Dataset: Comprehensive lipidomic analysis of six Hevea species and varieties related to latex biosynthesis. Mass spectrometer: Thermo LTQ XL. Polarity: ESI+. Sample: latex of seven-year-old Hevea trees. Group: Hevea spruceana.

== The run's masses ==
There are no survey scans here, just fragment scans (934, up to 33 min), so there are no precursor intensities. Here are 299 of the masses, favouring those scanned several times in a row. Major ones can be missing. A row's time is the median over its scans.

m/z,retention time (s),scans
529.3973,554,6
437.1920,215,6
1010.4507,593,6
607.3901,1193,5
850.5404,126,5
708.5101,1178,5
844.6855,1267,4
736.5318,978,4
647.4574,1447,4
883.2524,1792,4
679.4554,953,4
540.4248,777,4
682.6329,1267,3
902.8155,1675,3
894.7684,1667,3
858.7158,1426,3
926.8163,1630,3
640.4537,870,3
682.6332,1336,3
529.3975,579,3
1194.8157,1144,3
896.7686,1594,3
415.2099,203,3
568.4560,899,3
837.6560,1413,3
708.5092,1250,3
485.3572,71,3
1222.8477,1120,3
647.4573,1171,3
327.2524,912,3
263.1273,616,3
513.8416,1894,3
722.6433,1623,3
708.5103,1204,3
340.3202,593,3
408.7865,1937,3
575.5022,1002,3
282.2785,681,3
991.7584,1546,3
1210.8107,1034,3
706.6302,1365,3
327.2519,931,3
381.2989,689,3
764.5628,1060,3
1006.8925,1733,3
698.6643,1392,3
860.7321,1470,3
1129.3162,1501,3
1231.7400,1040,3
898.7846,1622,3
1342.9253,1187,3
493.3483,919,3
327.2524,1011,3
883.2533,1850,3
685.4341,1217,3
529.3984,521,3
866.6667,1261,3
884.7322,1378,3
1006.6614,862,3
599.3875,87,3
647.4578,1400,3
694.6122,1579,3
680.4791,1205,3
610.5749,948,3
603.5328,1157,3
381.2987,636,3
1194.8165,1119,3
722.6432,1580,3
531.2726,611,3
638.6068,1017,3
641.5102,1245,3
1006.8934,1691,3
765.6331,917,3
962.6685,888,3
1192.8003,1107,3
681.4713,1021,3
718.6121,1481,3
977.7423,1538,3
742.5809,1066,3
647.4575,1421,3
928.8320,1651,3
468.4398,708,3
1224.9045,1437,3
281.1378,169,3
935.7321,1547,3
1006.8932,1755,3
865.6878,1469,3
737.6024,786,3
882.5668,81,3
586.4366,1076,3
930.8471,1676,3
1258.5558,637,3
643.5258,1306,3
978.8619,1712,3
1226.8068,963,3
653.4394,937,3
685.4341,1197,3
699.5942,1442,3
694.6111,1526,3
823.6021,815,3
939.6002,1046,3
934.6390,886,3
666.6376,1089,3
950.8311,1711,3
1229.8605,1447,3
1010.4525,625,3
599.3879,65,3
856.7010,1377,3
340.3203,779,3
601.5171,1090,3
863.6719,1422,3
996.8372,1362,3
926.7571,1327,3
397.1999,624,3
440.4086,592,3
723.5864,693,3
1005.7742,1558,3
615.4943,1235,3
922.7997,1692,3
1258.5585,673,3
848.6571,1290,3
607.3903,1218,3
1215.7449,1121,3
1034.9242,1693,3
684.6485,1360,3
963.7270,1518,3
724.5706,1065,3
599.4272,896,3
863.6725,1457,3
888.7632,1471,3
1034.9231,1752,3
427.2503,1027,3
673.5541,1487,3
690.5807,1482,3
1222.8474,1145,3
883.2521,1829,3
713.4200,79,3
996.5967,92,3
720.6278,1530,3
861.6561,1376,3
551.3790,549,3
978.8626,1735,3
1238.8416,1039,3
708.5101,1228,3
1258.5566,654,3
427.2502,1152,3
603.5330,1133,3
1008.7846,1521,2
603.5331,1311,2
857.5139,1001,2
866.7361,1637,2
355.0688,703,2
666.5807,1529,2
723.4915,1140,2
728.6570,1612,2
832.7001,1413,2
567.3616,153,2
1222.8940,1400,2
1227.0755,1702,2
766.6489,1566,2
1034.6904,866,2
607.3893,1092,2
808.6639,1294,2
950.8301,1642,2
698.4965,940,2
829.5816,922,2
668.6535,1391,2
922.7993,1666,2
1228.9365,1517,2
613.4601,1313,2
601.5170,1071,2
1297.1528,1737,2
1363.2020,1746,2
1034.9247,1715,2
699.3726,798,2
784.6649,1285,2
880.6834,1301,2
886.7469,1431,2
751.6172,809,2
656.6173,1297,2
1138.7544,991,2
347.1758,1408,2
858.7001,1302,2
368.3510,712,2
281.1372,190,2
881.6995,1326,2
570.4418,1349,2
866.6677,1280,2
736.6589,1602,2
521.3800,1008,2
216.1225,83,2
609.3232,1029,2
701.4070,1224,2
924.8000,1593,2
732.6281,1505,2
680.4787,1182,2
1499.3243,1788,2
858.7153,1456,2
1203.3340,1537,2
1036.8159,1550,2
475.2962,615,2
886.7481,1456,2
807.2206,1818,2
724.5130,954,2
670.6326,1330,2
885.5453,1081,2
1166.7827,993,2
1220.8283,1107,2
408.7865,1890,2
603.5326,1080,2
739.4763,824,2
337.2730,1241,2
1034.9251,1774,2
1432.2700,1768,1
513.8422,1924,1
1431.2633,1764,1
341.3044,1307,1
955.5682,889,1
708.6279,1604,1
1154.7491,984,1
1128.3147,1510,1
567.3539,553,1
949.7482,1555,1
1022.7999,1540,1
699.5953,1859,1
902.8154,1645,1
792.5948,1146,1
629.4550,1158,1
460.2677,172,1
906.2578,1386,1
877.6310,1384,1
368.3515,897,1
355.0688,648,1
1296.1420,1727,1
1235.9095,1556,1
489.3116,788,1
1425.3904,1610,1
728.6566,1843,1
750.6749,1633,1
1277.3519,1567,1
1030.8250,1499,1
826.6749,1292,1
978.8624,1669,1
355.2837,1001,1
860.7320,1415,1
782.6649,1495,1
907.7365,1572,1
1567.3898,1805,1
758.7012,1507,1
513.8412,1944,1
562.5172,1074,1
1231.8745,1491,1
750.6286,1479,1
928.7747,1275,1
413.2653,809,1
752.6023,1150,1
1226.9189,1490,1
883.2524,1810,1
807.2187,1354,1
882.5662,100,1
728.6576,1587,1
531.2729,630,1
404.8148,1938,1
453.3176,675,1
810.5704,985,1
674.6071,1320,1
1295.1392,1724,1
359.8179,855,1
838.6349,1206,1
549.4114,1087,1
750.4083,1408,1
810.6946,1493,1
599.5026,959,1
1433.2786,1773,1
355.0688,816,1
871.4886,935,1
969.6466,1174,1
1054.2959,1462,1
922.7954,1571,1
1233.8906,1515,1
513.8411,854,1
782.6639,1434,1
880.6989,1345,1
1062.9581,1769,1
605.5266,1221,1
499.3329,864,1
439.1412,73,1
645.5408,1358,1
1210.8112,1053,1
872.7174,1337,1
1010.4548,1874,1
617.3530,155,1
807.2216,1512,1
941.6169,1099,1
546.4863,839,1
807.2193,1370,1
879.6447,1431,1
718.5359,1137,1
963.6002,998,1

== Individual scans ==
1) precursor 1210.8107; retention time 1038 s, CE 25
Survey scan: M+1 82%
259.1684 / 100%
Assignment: Likely formula C61H109N11O12 ([M+Na]+, ion C61H109N11NaO12+). A better scan would help confirm this.
Peak assignments: m/z 259.1684 C17H23O2+
Candidates for C61H109N11O12 [M+Na]+, with the chance of each: Cyclosporin B, CC=CCC(C)C(O)C1C(=O)NC(C)C(=O)N(C)CC(=O)N(C)C(CC(C)C)C(=O)NC(C(C)C)C(=O)N(C)C(CC(C)C)C(=O)NC(C)C(=O)NC(C)C(=O)N(C)C(CC(C)C)C(=O)N(C)C(CC(C)C)C(=O)N(C)C(C(C)C)C(=O)N1C, p=8%; Cyclosporin E, CC=CCC(C)C(O)C1C(=O)NC(CC)C(=O)N(C)CC(=O)N(C)C(CC(C)C)C(=O)NC(C(C)C)C(=O)N(C)C(CC(C)C)C(=O)NC(C)C(=O)NC(C)C(=O)N(C)C(CC(C)C)C(=O)N(C)C(CC(C)C)C(=O)NC(C(C)C)C(=O)N1C, p=6%; CC=CCC(C)C(O)C1C(=O)NC(CC)C(=O)N(C)CC(=O)N(C)C(C(C)C)C(=O)NC(C(C)C)C(=O)N(C)C(CC(C)C)C(=O)NC(C)C(=O)NC(C)C(=O)N(C)C(CC(C)C)C(=O)N(C)C(CC(C)C)C(=O)N(C)C(C(C)C)C(=O)N1C, p=4%; cyclosporin A metabolite M21, CC=CCC(C)C(O)C1C(=O)NC(CC)C(=O)N(C)CC(=O)NC(CC(C)C)C(=O)NC(C(C)C)C(=O)N(C)C(CC(C)C)C(=O)NC(C)C(=O)NC(C)C(=O)N(C)C(CC(C)C)C(=O)N(C)C(CC(C)C)C(=O)N(C)C(C(C)C)C(=O)N1C, p=4%; CC=CC(C)C(O)C1C(=O)NC(CC)C(=O)N(C)CC(=O)N(C)C(CC(C)C)C(=O)NC(C(C)C)C(=O)N(C)C(CC(C)C)C(=O)NC(C)C(=O)NC(C)C(=O)N(C)C(CC(C)C)C(=O)N(C)C(CC(C)C)C(=O)N(C)C(C(C)C)C(=O)N1C, p=3%; other, p=75%

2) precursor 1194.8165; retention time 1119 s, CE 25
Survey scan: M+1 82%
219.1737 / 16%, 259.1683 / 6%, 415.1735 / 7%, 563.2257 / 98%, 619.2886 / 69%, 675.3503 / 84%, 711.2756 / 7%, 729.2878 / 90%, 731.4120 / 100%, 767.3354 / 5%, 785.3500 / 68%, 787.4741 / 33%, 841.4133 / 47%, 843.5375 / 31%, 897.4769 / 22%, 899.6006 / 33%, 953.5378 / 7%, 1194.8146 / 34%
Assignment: Best structure, with high confidence: Antioxidant 1010, CC(C)(C)c1cc(CCC(=O)OCC(COC(=O)CCc2cc(C(C)(C)C)c(O)c(C(C)(C)C)c2)(COC(=O)CCc2cc(C(C)(C)C)c(O)c(C(C)(C)C)c2)COC(=O)CCc2cc(C(C)(C)C)c(O)c(C(C)(C)C)c2)cc(C(C)(C)C)c1O (C73H108O12, [M+NH4]+).
Peak assignments: m/z 1194.8146 C73H112NO12+ (precursor); m/z 953.5378 C57H77O12+; m/z 899.6006 C56H83O9+; m/z 843.5375 C52H75O9+; m/z 841.4133 C49H61O12+; m/z 787.4741 C48H67O9+; m/z 785.3500 C45H53O12+; m/z 731.4120 C44H59O9+; m/z 729.2878 C41H45O12+; m/z 675.3503 C40H51O9+; m/z 415.1735 C23H27O7+; m/z 259.1683 C17H23O2+; m/z 219.1737 C15H23O+ (piece *Cc1cc(C(C)(C)C)c(O)c(C(C)(C)C)c1)

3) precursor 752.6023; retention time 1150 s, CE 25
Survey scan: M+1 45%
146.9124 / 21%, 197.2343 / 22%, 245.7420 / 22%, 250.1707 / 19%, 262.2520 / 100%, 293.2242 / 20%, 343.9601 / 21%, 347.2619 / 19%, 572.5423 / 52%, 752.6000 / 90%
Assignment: Probably HexCer 38:3;O2, C44H81NO8, as [M+H]+.

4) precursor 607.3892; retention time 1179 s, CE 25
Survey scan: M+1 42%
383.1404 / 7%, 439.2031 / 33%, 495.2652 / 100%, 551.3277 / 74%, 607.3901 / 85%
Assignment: Likely formula C38H55O4P ([M+H]+, ion C38H56O4P+).

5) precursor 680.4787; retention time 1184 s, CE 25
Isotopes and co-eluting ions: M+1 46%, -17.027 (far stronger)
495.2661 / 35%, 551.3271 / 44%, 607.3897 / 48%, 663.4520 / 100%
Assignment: Likely Tris(2,4-di-tert-butylphenyl)phosphate, CC(C)(C)c1ccc(OP(=O)(Oc2ccc(C(C)(C)C)cc2C(C)(C)C)Oc2ccc(C(C)(C)C)cc2C(C)(C)C)c(C(C)(C)C)c1 (C42H63O4P, [M+NH4]+). Class: Organic phosphoric acids and derivatives.
Peak assignments: m/z 663.4520 C42H64O4P+ (NH3 lost); m/z 607.3897 C38H56O4P+ (C4H11N lost); m/z 551.3271 C34H48O4P+
Candidates for C42H63O4P [M+NH4]+, with the chance of each: Tris(2,4-di-tert-butylphenyl)phosphate, CC(C)(C)c1ccc(OP(=O)(Oc2ccc(C(C)(C)C)cc2C(C)(C)C)Oc2ccc(C(C)(C)C)cc2C(C)(C)C)c(C(C)(C)C)c1, p=73%; tris(3,5-ditert-butylphenyl) phosphate, CC(C)(C)c1cc(OP(=O)(Oc2cc(C(C)(C)C)cc(C(C)(C)C)c2)Oc2cc(C(C)(C)C)cc(C(C)(C)C)c2)cc(C(C)(C)C)c1, p=4%; other, p=23%

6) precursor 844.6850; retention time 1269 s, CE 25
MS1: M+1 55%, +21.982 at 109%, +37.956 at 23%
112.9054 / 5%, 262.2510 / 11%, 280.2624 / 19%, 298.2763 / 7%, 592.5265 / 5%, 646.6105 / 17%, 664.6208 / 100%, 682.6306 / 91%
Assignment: Likely formula C48H93NO10 ([M+H]+, ion C48H94NO10+). Class: Sphingolipids.
Peak assignments: m/z 682.6306 C42H84NO5+; m/z 664.6208 C42H82NO4+; m/z 646.6105 C42H80NO3+; m/z 592.5265 C37H70NO4+; m/z 280.2624 C18H34NO+; m/z 262.2510 C18H32N+

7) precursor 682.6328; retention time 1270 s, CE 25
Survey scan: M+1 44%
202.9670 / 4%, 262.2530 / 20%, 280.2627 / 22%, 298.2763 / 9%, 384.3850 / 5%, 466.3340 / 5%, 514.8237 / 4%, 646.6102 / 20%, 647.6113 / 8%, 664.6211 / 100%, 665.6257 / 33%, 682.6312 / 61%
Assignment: Likely formula C42H83NO5 ([M+H]+, ion C42H84NO5+). Class: Sphingolipids.
Peak assignments: m/z 682.6312 C42H84NO5+ (precursor); m/z 664.6211 C42H82NO4+ (H2O lost); m/z 646.6102 C42H80NO3+ (2 H2O lost); m/z 280.2627 C18H34NO+

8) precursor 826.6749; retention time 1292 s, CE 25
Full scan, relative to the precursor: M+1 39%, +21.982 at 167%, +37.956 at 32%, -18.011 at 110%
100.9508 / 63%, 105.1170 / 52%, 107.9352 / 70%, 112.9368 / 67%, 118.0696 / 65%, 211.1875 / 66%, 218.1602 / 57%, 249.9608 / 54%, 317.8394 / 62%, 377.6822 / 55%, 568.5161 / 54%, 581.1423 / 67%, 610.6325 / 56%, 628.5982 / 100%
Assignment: A weak lead: HexCer 42:1;O4, C48H93NO10, [M+H-H2O]+. Much of the strong signal is not assigned to this ion.

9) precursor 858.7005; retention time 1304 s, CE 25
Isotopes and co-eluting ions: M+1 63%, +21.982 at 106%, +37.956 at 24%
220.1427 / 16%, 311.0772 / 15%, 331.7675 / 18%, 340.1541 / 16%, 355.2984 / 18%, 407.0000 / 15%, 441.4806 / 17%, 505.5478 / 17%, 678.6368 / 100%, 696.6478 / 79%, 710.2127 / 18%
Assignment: Probably HexCer 43:1;O4, C49H95NO10, as [M+H]+.
Peak assignments: m/z 696.6478 C43H86NO5+; m/z 678.6368 C43H84NO4+; m/z 355.2984 C25H39O+

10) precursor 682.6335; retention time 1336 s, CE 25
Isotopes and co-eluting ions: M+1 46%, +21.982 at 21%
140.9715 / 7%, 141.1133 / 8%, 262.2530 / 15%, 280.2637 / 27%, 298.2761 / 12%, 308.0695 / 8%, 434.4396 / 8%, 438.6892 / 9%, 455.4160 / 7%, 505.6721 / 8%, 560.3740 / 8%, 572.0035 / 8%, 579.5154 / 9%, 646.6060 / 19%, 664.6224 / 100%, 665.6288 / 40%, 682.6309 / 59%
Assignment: Likely formula C42H83NO5 ([M+H]+, ion C42H84NO5+). A better scan would help confirm this.
Peak assignments: m/z 682.6309 C42H84NO5+ (precursor); m/z 664.6224 C42H82NO4+ (H2O lost)

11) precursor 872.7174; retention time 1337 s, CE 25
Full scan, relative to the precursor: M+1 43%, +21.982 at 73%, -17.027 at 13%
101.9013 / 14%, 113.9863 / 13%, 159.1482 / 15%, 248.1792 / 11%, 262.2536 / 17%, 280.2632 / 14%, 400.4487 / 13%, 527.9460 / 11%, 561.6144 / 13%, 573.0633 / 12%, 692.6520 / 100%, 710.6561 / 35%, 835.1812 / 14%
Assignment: Lipid HexCer 44:1;O4 (C50H97NO10, [M+H]+); chains and positions are not fixed.

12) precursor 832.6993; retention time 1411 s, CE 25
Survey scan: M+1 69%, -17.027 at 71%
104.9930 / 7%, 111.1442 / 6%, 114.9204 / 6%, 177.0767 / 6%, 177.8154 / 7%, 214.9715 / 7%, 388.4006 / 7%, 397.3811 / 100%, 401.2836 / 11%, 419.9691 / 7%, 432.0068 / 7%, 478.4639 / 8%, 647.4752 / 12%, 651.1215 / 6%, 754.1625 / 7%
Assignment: Likely Sitoindoside I, CCCCCCCCCCCCCCCC(=O)OCC1OC(OC2CCC3(C)C(=CCC4C3CCC3(C)C(C(C)CCC(CC)C(C)C)CCC43)C2)C(O)C(O)C1O or a close isomer (C51H90O7, [M+NH4]+). A better scan would help confirm this.
Peak assignments: m/z 397.3811 C29H49+

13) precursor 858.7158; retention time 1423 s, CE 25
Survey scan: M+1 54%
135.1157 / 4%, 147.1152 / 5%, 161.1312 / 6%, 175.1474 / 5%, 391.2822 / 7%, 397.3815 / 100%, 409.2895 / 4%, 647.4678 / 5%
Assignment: [M+NH4]+ of C53H92O7: Sitoindoside II, CCCCCCCCC=CCCCCCCCC(=O)OCC1OC(OC2CCC3(C)C(=CCC4C3CCC3(C)C(C(C)CCC(CC)C(C)C)CCC43)C2)C(O)C(O)C1O, or an isomer much like it. Class: Steroids and steroid derivatives.
Peak assignments: m/z 397.3815 C29H49+; m/z 391.2822 C24H39O4+; m/z 175.1474 C13H19+; m/z 161.1312 C12H17+; m/z 147.1152 C11H15+; m/z 135.1157 C10H15+
Candidates for C53H92O7 [M+NH4]+, with the chance of each: Sitoindoside II, CCCCCCCCC=CCCCCCCCC(=O)OCC1OC(OC2CCC3(C)C(=CCC4C3CCC3(C)C(C(C)CCC(CC)C(C)C)CCC43)C2)C(O)C(O)C1O, p=45%; other, p=55%

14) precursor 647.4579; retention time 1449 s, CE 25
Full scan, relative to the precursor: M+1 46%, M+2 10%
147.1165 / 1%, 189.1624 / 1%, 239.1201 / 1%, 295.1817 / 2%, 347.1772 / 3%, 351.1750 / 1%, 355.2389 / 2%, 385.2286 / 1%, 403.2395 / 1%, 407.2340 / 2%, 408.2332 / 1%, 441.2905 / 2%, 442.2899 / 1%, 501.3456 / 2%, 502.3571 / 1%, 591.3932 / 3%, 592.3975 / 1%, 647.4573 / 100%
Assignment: Likely formula C42H63O3P ([M+H]+, ion C42H64O3P+). Class: Benzene and substituted derivatives.
Peak assignments: m/z 647.4573 C42H64O3P+ (precursor); m/z 591.3932 C38H56O3P+ (C4H8 lost); m/z 501.3456 C31H50O3P+; m/z 355.2389 C20H36O3P+; m/z 347.1772 C27H23+; m/z 189.1624 C14H21+; m/z 147.1165 C11H15+

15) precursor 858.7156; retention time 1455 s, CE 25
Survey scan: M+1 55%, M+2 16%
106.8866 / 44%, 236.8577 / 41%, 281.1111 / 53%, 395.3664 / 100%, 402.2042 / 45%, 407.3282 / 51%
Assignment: Tentatively CCCCCCCCCCCCCCCCCC(=O)OCC1OC(OC2CCC3(C)C(=CCC4C3CCC3(C)C(C(C)C=CC(CC)C(C)C)CCC43)C2)C(O)C(O)C1O or a related isomer (C53H92O7, [M+NH4]+).

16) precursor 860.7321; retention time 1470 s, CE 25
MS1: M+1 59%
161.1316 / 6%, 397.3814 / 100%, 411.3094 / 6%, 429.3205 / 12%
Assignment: [M+NH4]+ of C53H94O7; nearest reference CCCCCCCCCCCCCCCCCC(=O)OCC1OC(OC2CCC3(C)C(=CCC4C3CCC3(C)C(C(C)CCC(CC)C(C)C)CCC43)C2)C(O)C(O)C1O, or a close isomer. Chain isomers are possible.
Peak assignments: m/z 429.3205 C27H43NO3+•; m/z 411.3094 C24H43O5+; m/z 397.3814 C29H49+; m/z 161.1316 C12H17+

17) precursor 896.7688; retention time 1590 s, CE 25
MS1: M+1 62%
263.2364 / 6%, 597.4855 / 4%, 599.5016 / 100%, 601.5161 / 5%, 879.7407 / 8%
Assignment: Lipid: TG 54:6 (C57H98O6, [M+NH4]+).
Peak assignments: m/z 879.7407 C57H99O6+ (NH3 lost); m/z 601.5161 C39H69O4+; m/z 599.5016 C39H67O4+; m/z 597.4855 C39H65O4+; m/z 263.2364 C18H31O+

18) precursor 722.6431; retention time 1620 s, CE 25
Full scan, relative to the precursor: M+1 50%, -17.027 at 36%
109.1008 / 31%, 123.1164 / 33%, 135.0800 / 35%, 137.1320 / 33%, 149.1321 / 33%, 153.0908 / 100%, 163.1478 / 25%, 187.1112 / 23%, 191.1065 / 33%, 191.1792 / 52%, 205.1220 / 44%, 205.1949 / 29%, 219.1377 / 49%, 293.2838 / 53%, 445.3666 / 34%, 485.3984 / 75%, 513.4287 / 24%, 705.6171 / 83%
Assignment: Likely formula C48H80O3 ([M+NH4]+, ion C48H84NO3+).
Peak assignments: m/z 513.4287 C34H57O3+; m/z 445.3666 C29H49O3+; m/z 219.1377 C14H19O2+; m/z 205.1949 C15H25+; m/z 205.1220 C13H17O2+; m/z 191.1792 C14H23+; m/z 191.1065 C12H15O2+; m/z 187.1112 C13H15O+; m/z 163.1478 C12H19+; m/z 153.0908 C9H13O2+; m/z 149.1321 C11H17+; m/z 137.1320 C10H17+; m/z 135.0800 C9H11O+; m/z 123.1164 C9H15+; m/z 109.1008 C8H13+

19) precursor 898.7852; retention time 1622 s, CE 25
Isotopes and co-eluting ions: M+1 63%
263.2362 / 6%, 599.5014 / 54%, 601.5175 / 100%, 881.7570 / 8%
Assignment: Lipid: TG 54:5 (C57H100O6, [M+NH4]+).
Peak assignments: m/z 881.7570 C57H101O6+ (NH3 lost); m/z 601.5175 C39H69O4+; m/z 599.5014 C39H67O4+; m/z 263.2362 C18H31O+

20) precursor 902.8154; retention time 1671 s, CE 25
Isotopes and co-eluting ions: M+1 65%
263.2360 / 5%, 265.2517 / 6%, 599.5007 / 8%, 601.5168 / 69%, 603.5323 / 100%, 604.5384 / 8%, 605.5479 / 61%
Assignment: Level 3: TG 54:3 | C57H104O6 | [M+NH4]+.
Peak assignments: m/z 605.5479 C39H73O4+; m/z 603.5323 C39H71O4+; m/z 601.5168 C39H69O4+; m/z 265.2517 C18H33O+; m/z 263.2360 C18H31O+

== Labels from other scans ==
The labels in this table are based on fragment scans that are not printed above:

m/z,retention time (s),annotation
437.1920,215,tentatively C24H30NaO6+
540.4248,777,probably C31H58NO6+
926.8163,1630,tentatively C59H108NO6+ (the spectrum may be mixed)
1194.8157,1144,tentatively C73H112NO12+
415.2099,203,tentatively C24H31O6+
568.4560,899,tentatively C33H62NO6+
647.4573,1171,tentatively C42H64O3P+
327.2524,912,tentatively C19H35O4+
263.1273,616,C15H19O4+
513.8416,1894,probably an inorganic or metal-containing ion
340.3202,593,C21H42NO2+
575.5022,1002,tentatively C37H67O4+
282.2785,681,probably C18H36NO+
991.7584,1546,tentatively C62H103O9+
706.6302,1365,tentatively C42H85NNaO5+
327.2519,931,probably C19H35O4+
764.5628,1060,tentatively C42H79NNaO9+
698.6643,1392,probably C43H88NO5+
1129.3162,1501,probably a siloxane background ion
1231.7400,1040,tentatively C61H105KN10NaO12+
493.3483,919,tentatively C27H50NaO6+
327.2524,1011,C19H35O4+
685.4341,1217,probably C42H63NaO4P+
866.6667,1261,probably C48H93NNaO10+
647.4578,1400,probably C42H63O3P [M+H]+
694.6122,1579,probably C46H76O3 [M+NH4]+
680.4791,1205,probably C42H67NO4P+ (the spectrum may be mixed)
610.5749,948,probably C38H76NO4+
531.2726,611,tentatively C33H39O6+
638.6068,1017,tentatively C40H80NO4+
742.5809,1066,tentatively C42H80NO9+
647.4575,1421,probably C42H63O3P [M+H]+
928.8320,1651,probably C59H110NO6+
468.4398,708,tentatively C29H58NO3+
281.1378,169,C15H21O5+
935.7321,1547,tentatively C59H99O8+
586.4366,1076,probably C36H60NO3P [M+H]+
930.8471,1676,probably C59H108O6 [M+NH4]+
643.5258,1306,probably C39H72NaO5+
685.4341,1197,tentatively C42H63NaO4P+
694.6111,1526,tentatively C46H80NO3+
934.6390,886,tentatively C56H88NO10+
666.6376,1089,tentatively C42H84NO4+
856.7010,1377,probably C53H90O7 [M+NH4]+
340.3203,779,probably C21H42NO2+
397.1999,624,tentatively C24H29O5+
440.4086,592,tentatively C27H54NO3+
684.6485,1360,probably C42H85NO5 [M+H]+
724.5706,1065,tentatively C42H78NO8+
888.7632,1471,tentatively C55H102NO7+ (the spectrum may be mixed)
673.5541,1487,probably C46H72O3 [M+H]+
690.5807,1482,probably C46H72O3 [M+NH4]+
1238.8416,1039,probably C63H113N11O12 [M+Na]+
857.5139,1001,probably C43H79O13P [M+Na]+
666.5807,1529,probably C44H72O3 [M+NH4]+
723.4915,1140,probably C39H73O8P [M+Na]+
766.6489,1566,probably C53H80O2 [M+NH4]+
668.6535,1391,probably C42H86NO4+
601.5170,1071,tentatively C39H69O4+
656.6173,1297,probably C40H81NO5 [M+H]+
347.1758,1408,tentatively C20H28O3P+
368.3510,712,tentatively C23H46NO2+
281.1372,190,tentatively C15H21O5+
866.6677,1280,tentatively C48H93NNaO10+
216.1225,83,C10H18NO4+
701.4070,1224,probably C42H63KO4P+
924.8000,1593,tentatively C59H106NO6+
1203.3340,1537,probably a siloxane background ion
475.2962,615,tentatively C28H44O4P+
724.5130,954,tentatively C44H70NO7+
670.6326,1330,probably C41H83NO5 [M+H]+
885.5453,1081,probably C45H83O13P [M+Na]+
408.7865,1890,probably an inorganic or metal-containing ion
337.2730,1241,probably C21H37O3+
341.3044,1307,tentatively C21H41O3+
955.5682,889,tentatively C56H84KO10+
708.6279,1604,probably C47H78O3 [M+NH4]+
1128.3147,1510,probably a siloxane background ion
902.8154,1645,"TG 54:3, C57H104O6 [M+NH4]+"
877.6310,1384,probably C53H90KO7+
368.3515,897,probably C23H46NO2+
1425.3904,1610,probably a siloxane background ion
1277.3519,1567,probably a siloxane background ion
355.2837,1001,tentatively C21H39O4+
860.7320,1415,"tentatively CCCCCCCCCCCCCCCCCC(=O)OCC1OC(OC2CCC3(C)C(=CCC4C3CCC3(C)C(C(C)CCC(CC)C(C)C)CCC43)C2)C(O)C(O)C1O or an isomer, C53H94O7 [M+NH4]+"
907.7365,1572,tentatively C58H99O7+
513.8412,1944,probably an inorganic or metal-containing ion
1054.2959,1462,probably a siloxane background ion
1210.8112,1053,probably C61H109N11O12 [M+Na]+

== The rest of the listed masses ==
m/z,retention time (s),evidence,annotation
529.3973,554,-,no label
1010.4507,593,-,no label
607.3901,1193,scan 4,probably C38H55O4P [M+H]+
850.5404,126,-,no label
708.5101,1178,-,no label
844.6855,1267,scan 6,probably C48H93NO10 [M+H]+
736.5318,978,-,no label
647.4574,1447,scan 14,probably C42H63O3P [M+H]+
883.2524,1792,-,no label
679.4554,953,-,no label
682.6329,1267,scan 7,probably C42H83NO5 [M+H]+
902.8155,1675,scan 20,"TG 54:3, C57H104O6 [M+NH4]+"
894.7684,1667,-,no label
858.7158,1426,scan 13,"Sitoindoside II or an isomer, C53H92O7 [M+NH4]+"
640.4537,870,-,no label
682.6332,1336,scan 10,probably C42H83NO5 [M+H]+
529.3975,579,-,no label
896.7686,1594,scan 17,"TG 54:6, C57H98O6 [M+NH4]+"
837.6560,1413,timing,probably [M+Na]+ of the molecule that gives 832.7001 (likely Sitoindoside I or an isomer)
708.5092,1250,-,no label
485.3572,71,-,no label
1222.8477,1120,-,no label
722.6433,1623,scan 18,probably C48H80O3 [M+NH4]+
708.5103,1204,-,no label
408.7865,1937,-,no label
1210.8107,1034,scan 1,probably C61H109N11O12 [M+Na]+
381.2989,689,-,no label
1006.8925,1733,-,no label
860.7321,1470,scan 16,"tentatively CCCCCCCCCCCCCCCCCC(=O)OCC1OC(OC2CCC3(C)C(=CCC4C3CCC3(C)C(C(C)CCC(CC)C(C)C)CCC43)C2)C(O)C(O)C1O or an isomer, C53H94O7 [M+NH4]+"
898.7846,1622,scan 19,"TG 54:5, C57H100O6 [M+NH4]+"
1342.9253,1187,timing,"probably [2M+NH4]+ of the molecule that gives 680.4787 (likely Tris(2,4-di-tert-butylphenyl)phosphate), usually a lab contaminant"
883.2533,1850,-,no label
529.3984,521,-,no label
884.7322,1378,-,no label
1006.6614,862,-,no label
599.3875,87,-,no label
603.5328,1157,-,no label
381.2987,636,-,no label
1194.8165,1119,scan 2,"Antioxidant 1010, C73H108O12 [M+NH4]+, usually a lab contaminant"
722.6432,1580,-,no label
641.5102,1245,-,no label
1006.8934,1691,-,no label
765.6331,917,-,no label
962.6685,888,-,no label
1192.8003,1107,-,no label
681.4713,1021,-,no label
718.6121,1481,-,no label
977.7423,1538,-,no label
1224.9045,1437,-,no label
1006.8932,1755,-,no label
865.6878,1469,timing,probably [M+Na]+ of the molecule that gives 860.7321 (C53H94O7)
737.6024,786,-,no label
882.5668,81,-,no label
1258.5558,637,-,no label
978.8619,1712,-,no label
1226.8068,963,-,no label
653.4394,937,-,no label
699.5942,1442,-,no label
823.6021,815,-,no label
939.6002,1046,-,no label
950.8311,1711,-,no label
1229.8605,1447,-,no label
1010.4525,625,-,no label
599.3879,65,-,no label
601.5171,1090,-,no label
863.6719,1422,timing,probably [M+Na]+ of the molecule that gives 858.7158 (Sitoindoside II or an isomer)
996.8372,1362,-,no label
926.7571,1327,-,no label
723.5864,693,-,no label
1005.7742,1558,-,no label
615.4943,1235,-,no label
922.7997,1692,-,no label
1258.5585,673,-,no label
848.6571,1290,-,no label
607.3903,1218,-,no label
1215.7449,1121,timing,"probably [M+K]+ of the molecule that gives 1194.8165 (Antioxidant 1010), usually a lab contaminant"
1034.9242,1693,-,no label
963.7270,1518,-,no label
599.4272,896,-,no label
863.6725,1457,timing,probably [M+Na]+ of the molecule that gives 858.7153 (C53H92O7)
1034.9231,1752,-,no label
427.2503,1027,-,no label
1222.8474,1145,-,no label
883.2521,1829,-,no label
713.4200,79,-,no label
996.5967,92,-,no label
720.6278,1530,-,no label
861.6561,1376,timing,probably [M+Na]+ of the molecule that gives 856.7010 (C53H90O7)
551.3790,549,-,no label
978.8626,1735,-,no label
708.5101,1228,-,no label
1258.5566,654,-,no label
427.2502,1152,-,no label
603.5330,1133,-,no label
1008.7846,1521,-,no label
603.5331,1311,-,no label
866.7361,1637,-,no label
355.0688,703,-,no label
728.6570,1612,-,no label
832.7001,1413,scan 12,"likely Sitoindoside I or an isomer, C51H90O7 [M+NH4]+"
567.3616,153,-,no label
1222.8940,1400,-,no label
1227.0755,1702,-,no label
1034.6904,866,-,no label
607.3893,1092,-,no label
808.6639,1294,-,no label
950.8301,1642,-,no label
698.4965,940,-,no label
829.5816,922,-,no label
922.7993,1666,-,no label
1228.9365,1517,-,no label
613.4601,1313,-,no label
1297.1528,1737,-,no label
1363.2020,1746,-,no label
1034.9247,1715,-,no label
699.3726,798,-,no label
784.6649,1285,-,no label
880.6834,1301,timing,probably [M+Na]+ of the molecule that gives 858.7001 (likely HexCer 43:1;O4)
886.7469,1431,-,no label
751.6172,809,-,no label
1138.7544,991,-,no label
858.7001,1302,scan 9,"likely HexCer 43:1;O4, C49H95NO10 [M+H]+"
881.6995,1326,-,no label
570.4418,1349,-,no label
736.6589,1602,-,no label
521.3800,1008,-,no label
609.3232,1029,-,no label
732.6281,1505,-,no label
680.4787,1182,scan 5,"likely Tris(2,4-di-tert-butylphenyl)phosphate, C42H63O4P [M+NH4]+, usually a lab contaminant"
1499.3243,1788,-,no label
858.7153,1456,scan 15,"tentatively CCCCCCCCCCCCCCCCCC(=O)OCC1OC(OC2CCC3(C)C(=CCC4C3CCC3(C)C(C(C)C=CC(CC)C(C)C)CCC43)C2)C(O)C(O)C1O or an isomer, C53H92O7 [M+NH4]+"
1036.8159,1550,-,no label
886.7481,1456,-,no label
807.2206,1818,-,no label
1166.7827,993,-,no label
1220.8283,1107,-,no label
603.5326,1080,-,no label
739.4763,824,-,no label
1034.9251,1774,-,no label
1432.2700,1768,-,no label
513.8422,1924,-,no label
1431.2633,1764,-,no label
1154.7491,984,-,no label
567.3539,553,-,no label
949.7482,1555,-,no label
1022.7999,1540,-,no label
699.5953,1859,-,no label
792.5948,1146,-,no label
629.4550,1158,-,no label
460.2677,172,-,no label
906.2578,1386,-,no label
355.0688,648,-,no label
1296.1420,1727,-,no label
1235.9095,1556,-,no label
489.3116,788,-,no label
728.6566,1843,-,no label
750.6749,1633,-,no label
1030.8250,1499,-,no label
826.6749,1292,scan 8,"tentatively HexCer 42:1;O4, C48H93NO10 [M+H-H2O]+ (the spectrum may be mixed)"
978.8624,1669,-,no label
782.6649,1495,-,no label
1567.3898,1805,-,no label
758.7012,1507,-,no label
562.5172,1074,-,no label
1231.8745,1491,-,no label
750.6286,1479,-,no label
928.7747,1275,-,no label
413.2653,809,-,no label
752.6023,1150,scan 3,"likely HexCer 38:3;O2, C44H81NO8 [M+H]+"
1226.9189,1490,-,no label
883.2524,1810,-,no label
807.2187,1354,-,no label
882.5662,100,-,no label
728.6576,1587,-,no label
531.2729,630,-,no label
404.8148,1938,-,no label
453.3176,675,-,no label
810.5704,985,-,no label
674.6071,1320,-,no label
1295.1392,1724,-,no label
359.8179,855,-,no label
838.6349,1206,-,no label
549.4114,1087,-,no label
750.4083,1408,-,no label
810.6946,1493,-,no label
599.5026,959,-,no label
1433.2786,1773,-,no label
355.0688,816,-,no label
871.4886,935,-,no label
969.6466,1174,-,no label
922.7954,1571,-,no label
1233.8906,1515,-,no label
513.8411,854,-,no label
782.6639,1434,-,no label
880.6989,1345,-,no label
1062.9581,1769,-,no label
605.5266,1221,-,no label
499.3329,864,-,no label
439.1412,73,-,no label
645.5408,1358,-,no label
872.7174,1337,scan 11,"likely HexCer 44:1;O4, C50H97NO10 [M+H]+"
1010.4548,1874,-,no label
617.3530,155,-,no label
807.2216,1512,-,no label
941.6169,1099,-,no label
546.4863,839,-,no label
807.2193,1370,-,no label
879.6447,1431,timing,probably [M+K]+ of the molecule that gives 858.7158 (Sitoindoside II or an isomer)
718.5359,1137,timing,probably [M+NH4]+ of the molecule that gives 723.4915 (C39H73O8P)
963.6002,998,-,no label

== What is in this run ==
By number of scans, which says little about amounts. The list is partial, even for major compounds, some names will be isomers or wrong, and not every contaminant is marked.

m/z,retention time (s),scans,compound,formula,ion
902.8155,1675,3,TG 54:3,C57H104O6,[M+NH4]+
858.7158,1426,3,Sitoindoside II or an isomer,C53H92O7,[M+NH4]+
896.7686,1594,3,TG 54:6,C57H98O6,[M+NH4]+
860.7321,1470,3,tentatively CCCCCCCCCCCCCCCCCC(=O)OCC1OC(OC2CCC3(C)C(=CCC4C3CCC3(C)C(C(C)CCC(CC)C(C)C)CCC43)C2)C(O)C(O)C1O or an isomer,C53H94O7,[M+NH4]+
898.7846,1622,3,TG 54:5,C57H100O6,[M+NH4]+
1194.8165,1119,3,"Antioxidant 1010, usually a lab contaminant",C73H108O12,[M+NH4]+
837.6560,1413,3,likely Sitoindoside I or an isomer,C51H90O7,probably [M+Na]+
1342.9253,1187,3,"likely Tris(2,4-di-tert-butylphenyl)phosphate, usually a lab contaminant",C42H63O4P,probably [2M+NH4]+
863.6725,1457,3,tentatively CCCCCCCCCCCCCCCCCC(=O)OCC1OC(OC2CCC3(C)C(=CCC4C3CCC3(C)C(C(C)C=CC(CC)C(C)C)CCC43)C2)C(O)C(O)C1O or an isomer,C53H92O7,probably [M+Na]+
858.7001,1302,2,likely HexCer 43:1;O4,C49H95NO10,[M+H]+
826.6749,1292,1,tentatively HexCer 42:1;O4 (the spectrum may be mixed),C48H93NO10,[M+H-H2O]+
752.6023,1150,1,likely HexCer 38:3;O2,C44H81NO8,[M+H]+
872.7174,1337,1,likely HexCer 44:1;O4,C50H97NO10,[M+H]+

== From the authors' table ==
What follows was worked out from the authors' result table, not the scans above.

# Positive-mode lipids in latex of Hevea spruceana

Latex was tapped from seven-year-old Hevea spruceana trees in a Hevea species collection in Indonesia. This relative of the commercial rubber tree makes latex that is not used commercially. Lipids were extracted with chloroform and methanol and measured by reversed-phase LC-MS/MS in positive ion mode, which mainly captures neutral lipids, steryl glycosides, ceramides and galactolipids.

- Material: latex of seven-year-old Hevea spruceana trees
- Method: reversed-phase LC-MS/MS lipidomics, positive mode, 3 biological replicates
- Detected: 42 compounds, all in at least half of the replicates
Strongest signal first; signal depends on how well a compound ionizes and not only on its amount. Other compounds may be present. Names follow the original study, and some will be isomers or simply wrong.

- TG 18:1_18:1_18:2
- TG 18:1_18:2_18:2
- TG 18:2_18:2_18:2
- TG 18:0_18:1_18:2
- TG 16:0_18:2_18:2
- ASG 29:1;O;Hex;FA 18:0
- ASG 29:1;O;Hex;FA 20:0
- TG 18:2_18:2_18:3
- TG 16:0_18:1_18:2
- ASG 29:1;O;Hex;FA 18:2
- TG 20:0_18:1_18:2
- ASG 29:1;O;Hex;FA 18:1
- Cer 18:0;O3/24:0;O
- ASG 29:1;O;Hex;FA 20:2
- TG 16:0_18:1_18:1
- HexCer 18:1;O3/24:0;(2OH)
- TG 18:0_18:1_18:1
- HexCer 18:2;O2/18:0;O
- TG 20:0_18:1_18:1
- DGDG 18:0_18:2
- Cer 18:1;O3/24:0;(2OH)
- DG 18:0_18:2
- Cer 18:0;O3/23:0;O
- Cer 18:0;O3/25:0;(2OH)
- HexCer 18:1;O3/25:0;(2OH)
- HexCer 18:1;O3/26:0;(2OH)
- HexCer 18:1;O3/23:0;(2OH)
- HexCer 18:2;O2/16:0;O
- DGDG 18:1_18:2
- DG 18:1_18:2
- DGDG 18:0_18:1
- HexCer 18:2;O2/24:0;O
- ASG 29:2;O;Hex;FA 18:2
- ASG 29:1;O;Hex;FA 18:3
- DG 18:0_18:1
- ASG 29:1;O;Hex;FA 20:4
- HexCer 18:2;O2/20:0;O
- Cer 18:1;O3/23:0;(2OH)
- DGDG 18:2_18:2
- ST 29:1;O
- Cer 18:1;O3/22:0;(2OH)
- DGGA 18:2_18:2

Linoleate-rich triacylglycerols lead the list, including trilinolein and a species with a linolenoyl chain. Acylated hexosyl sitosterols, hydroxylated ceramides and galactolipids make up much of the rest.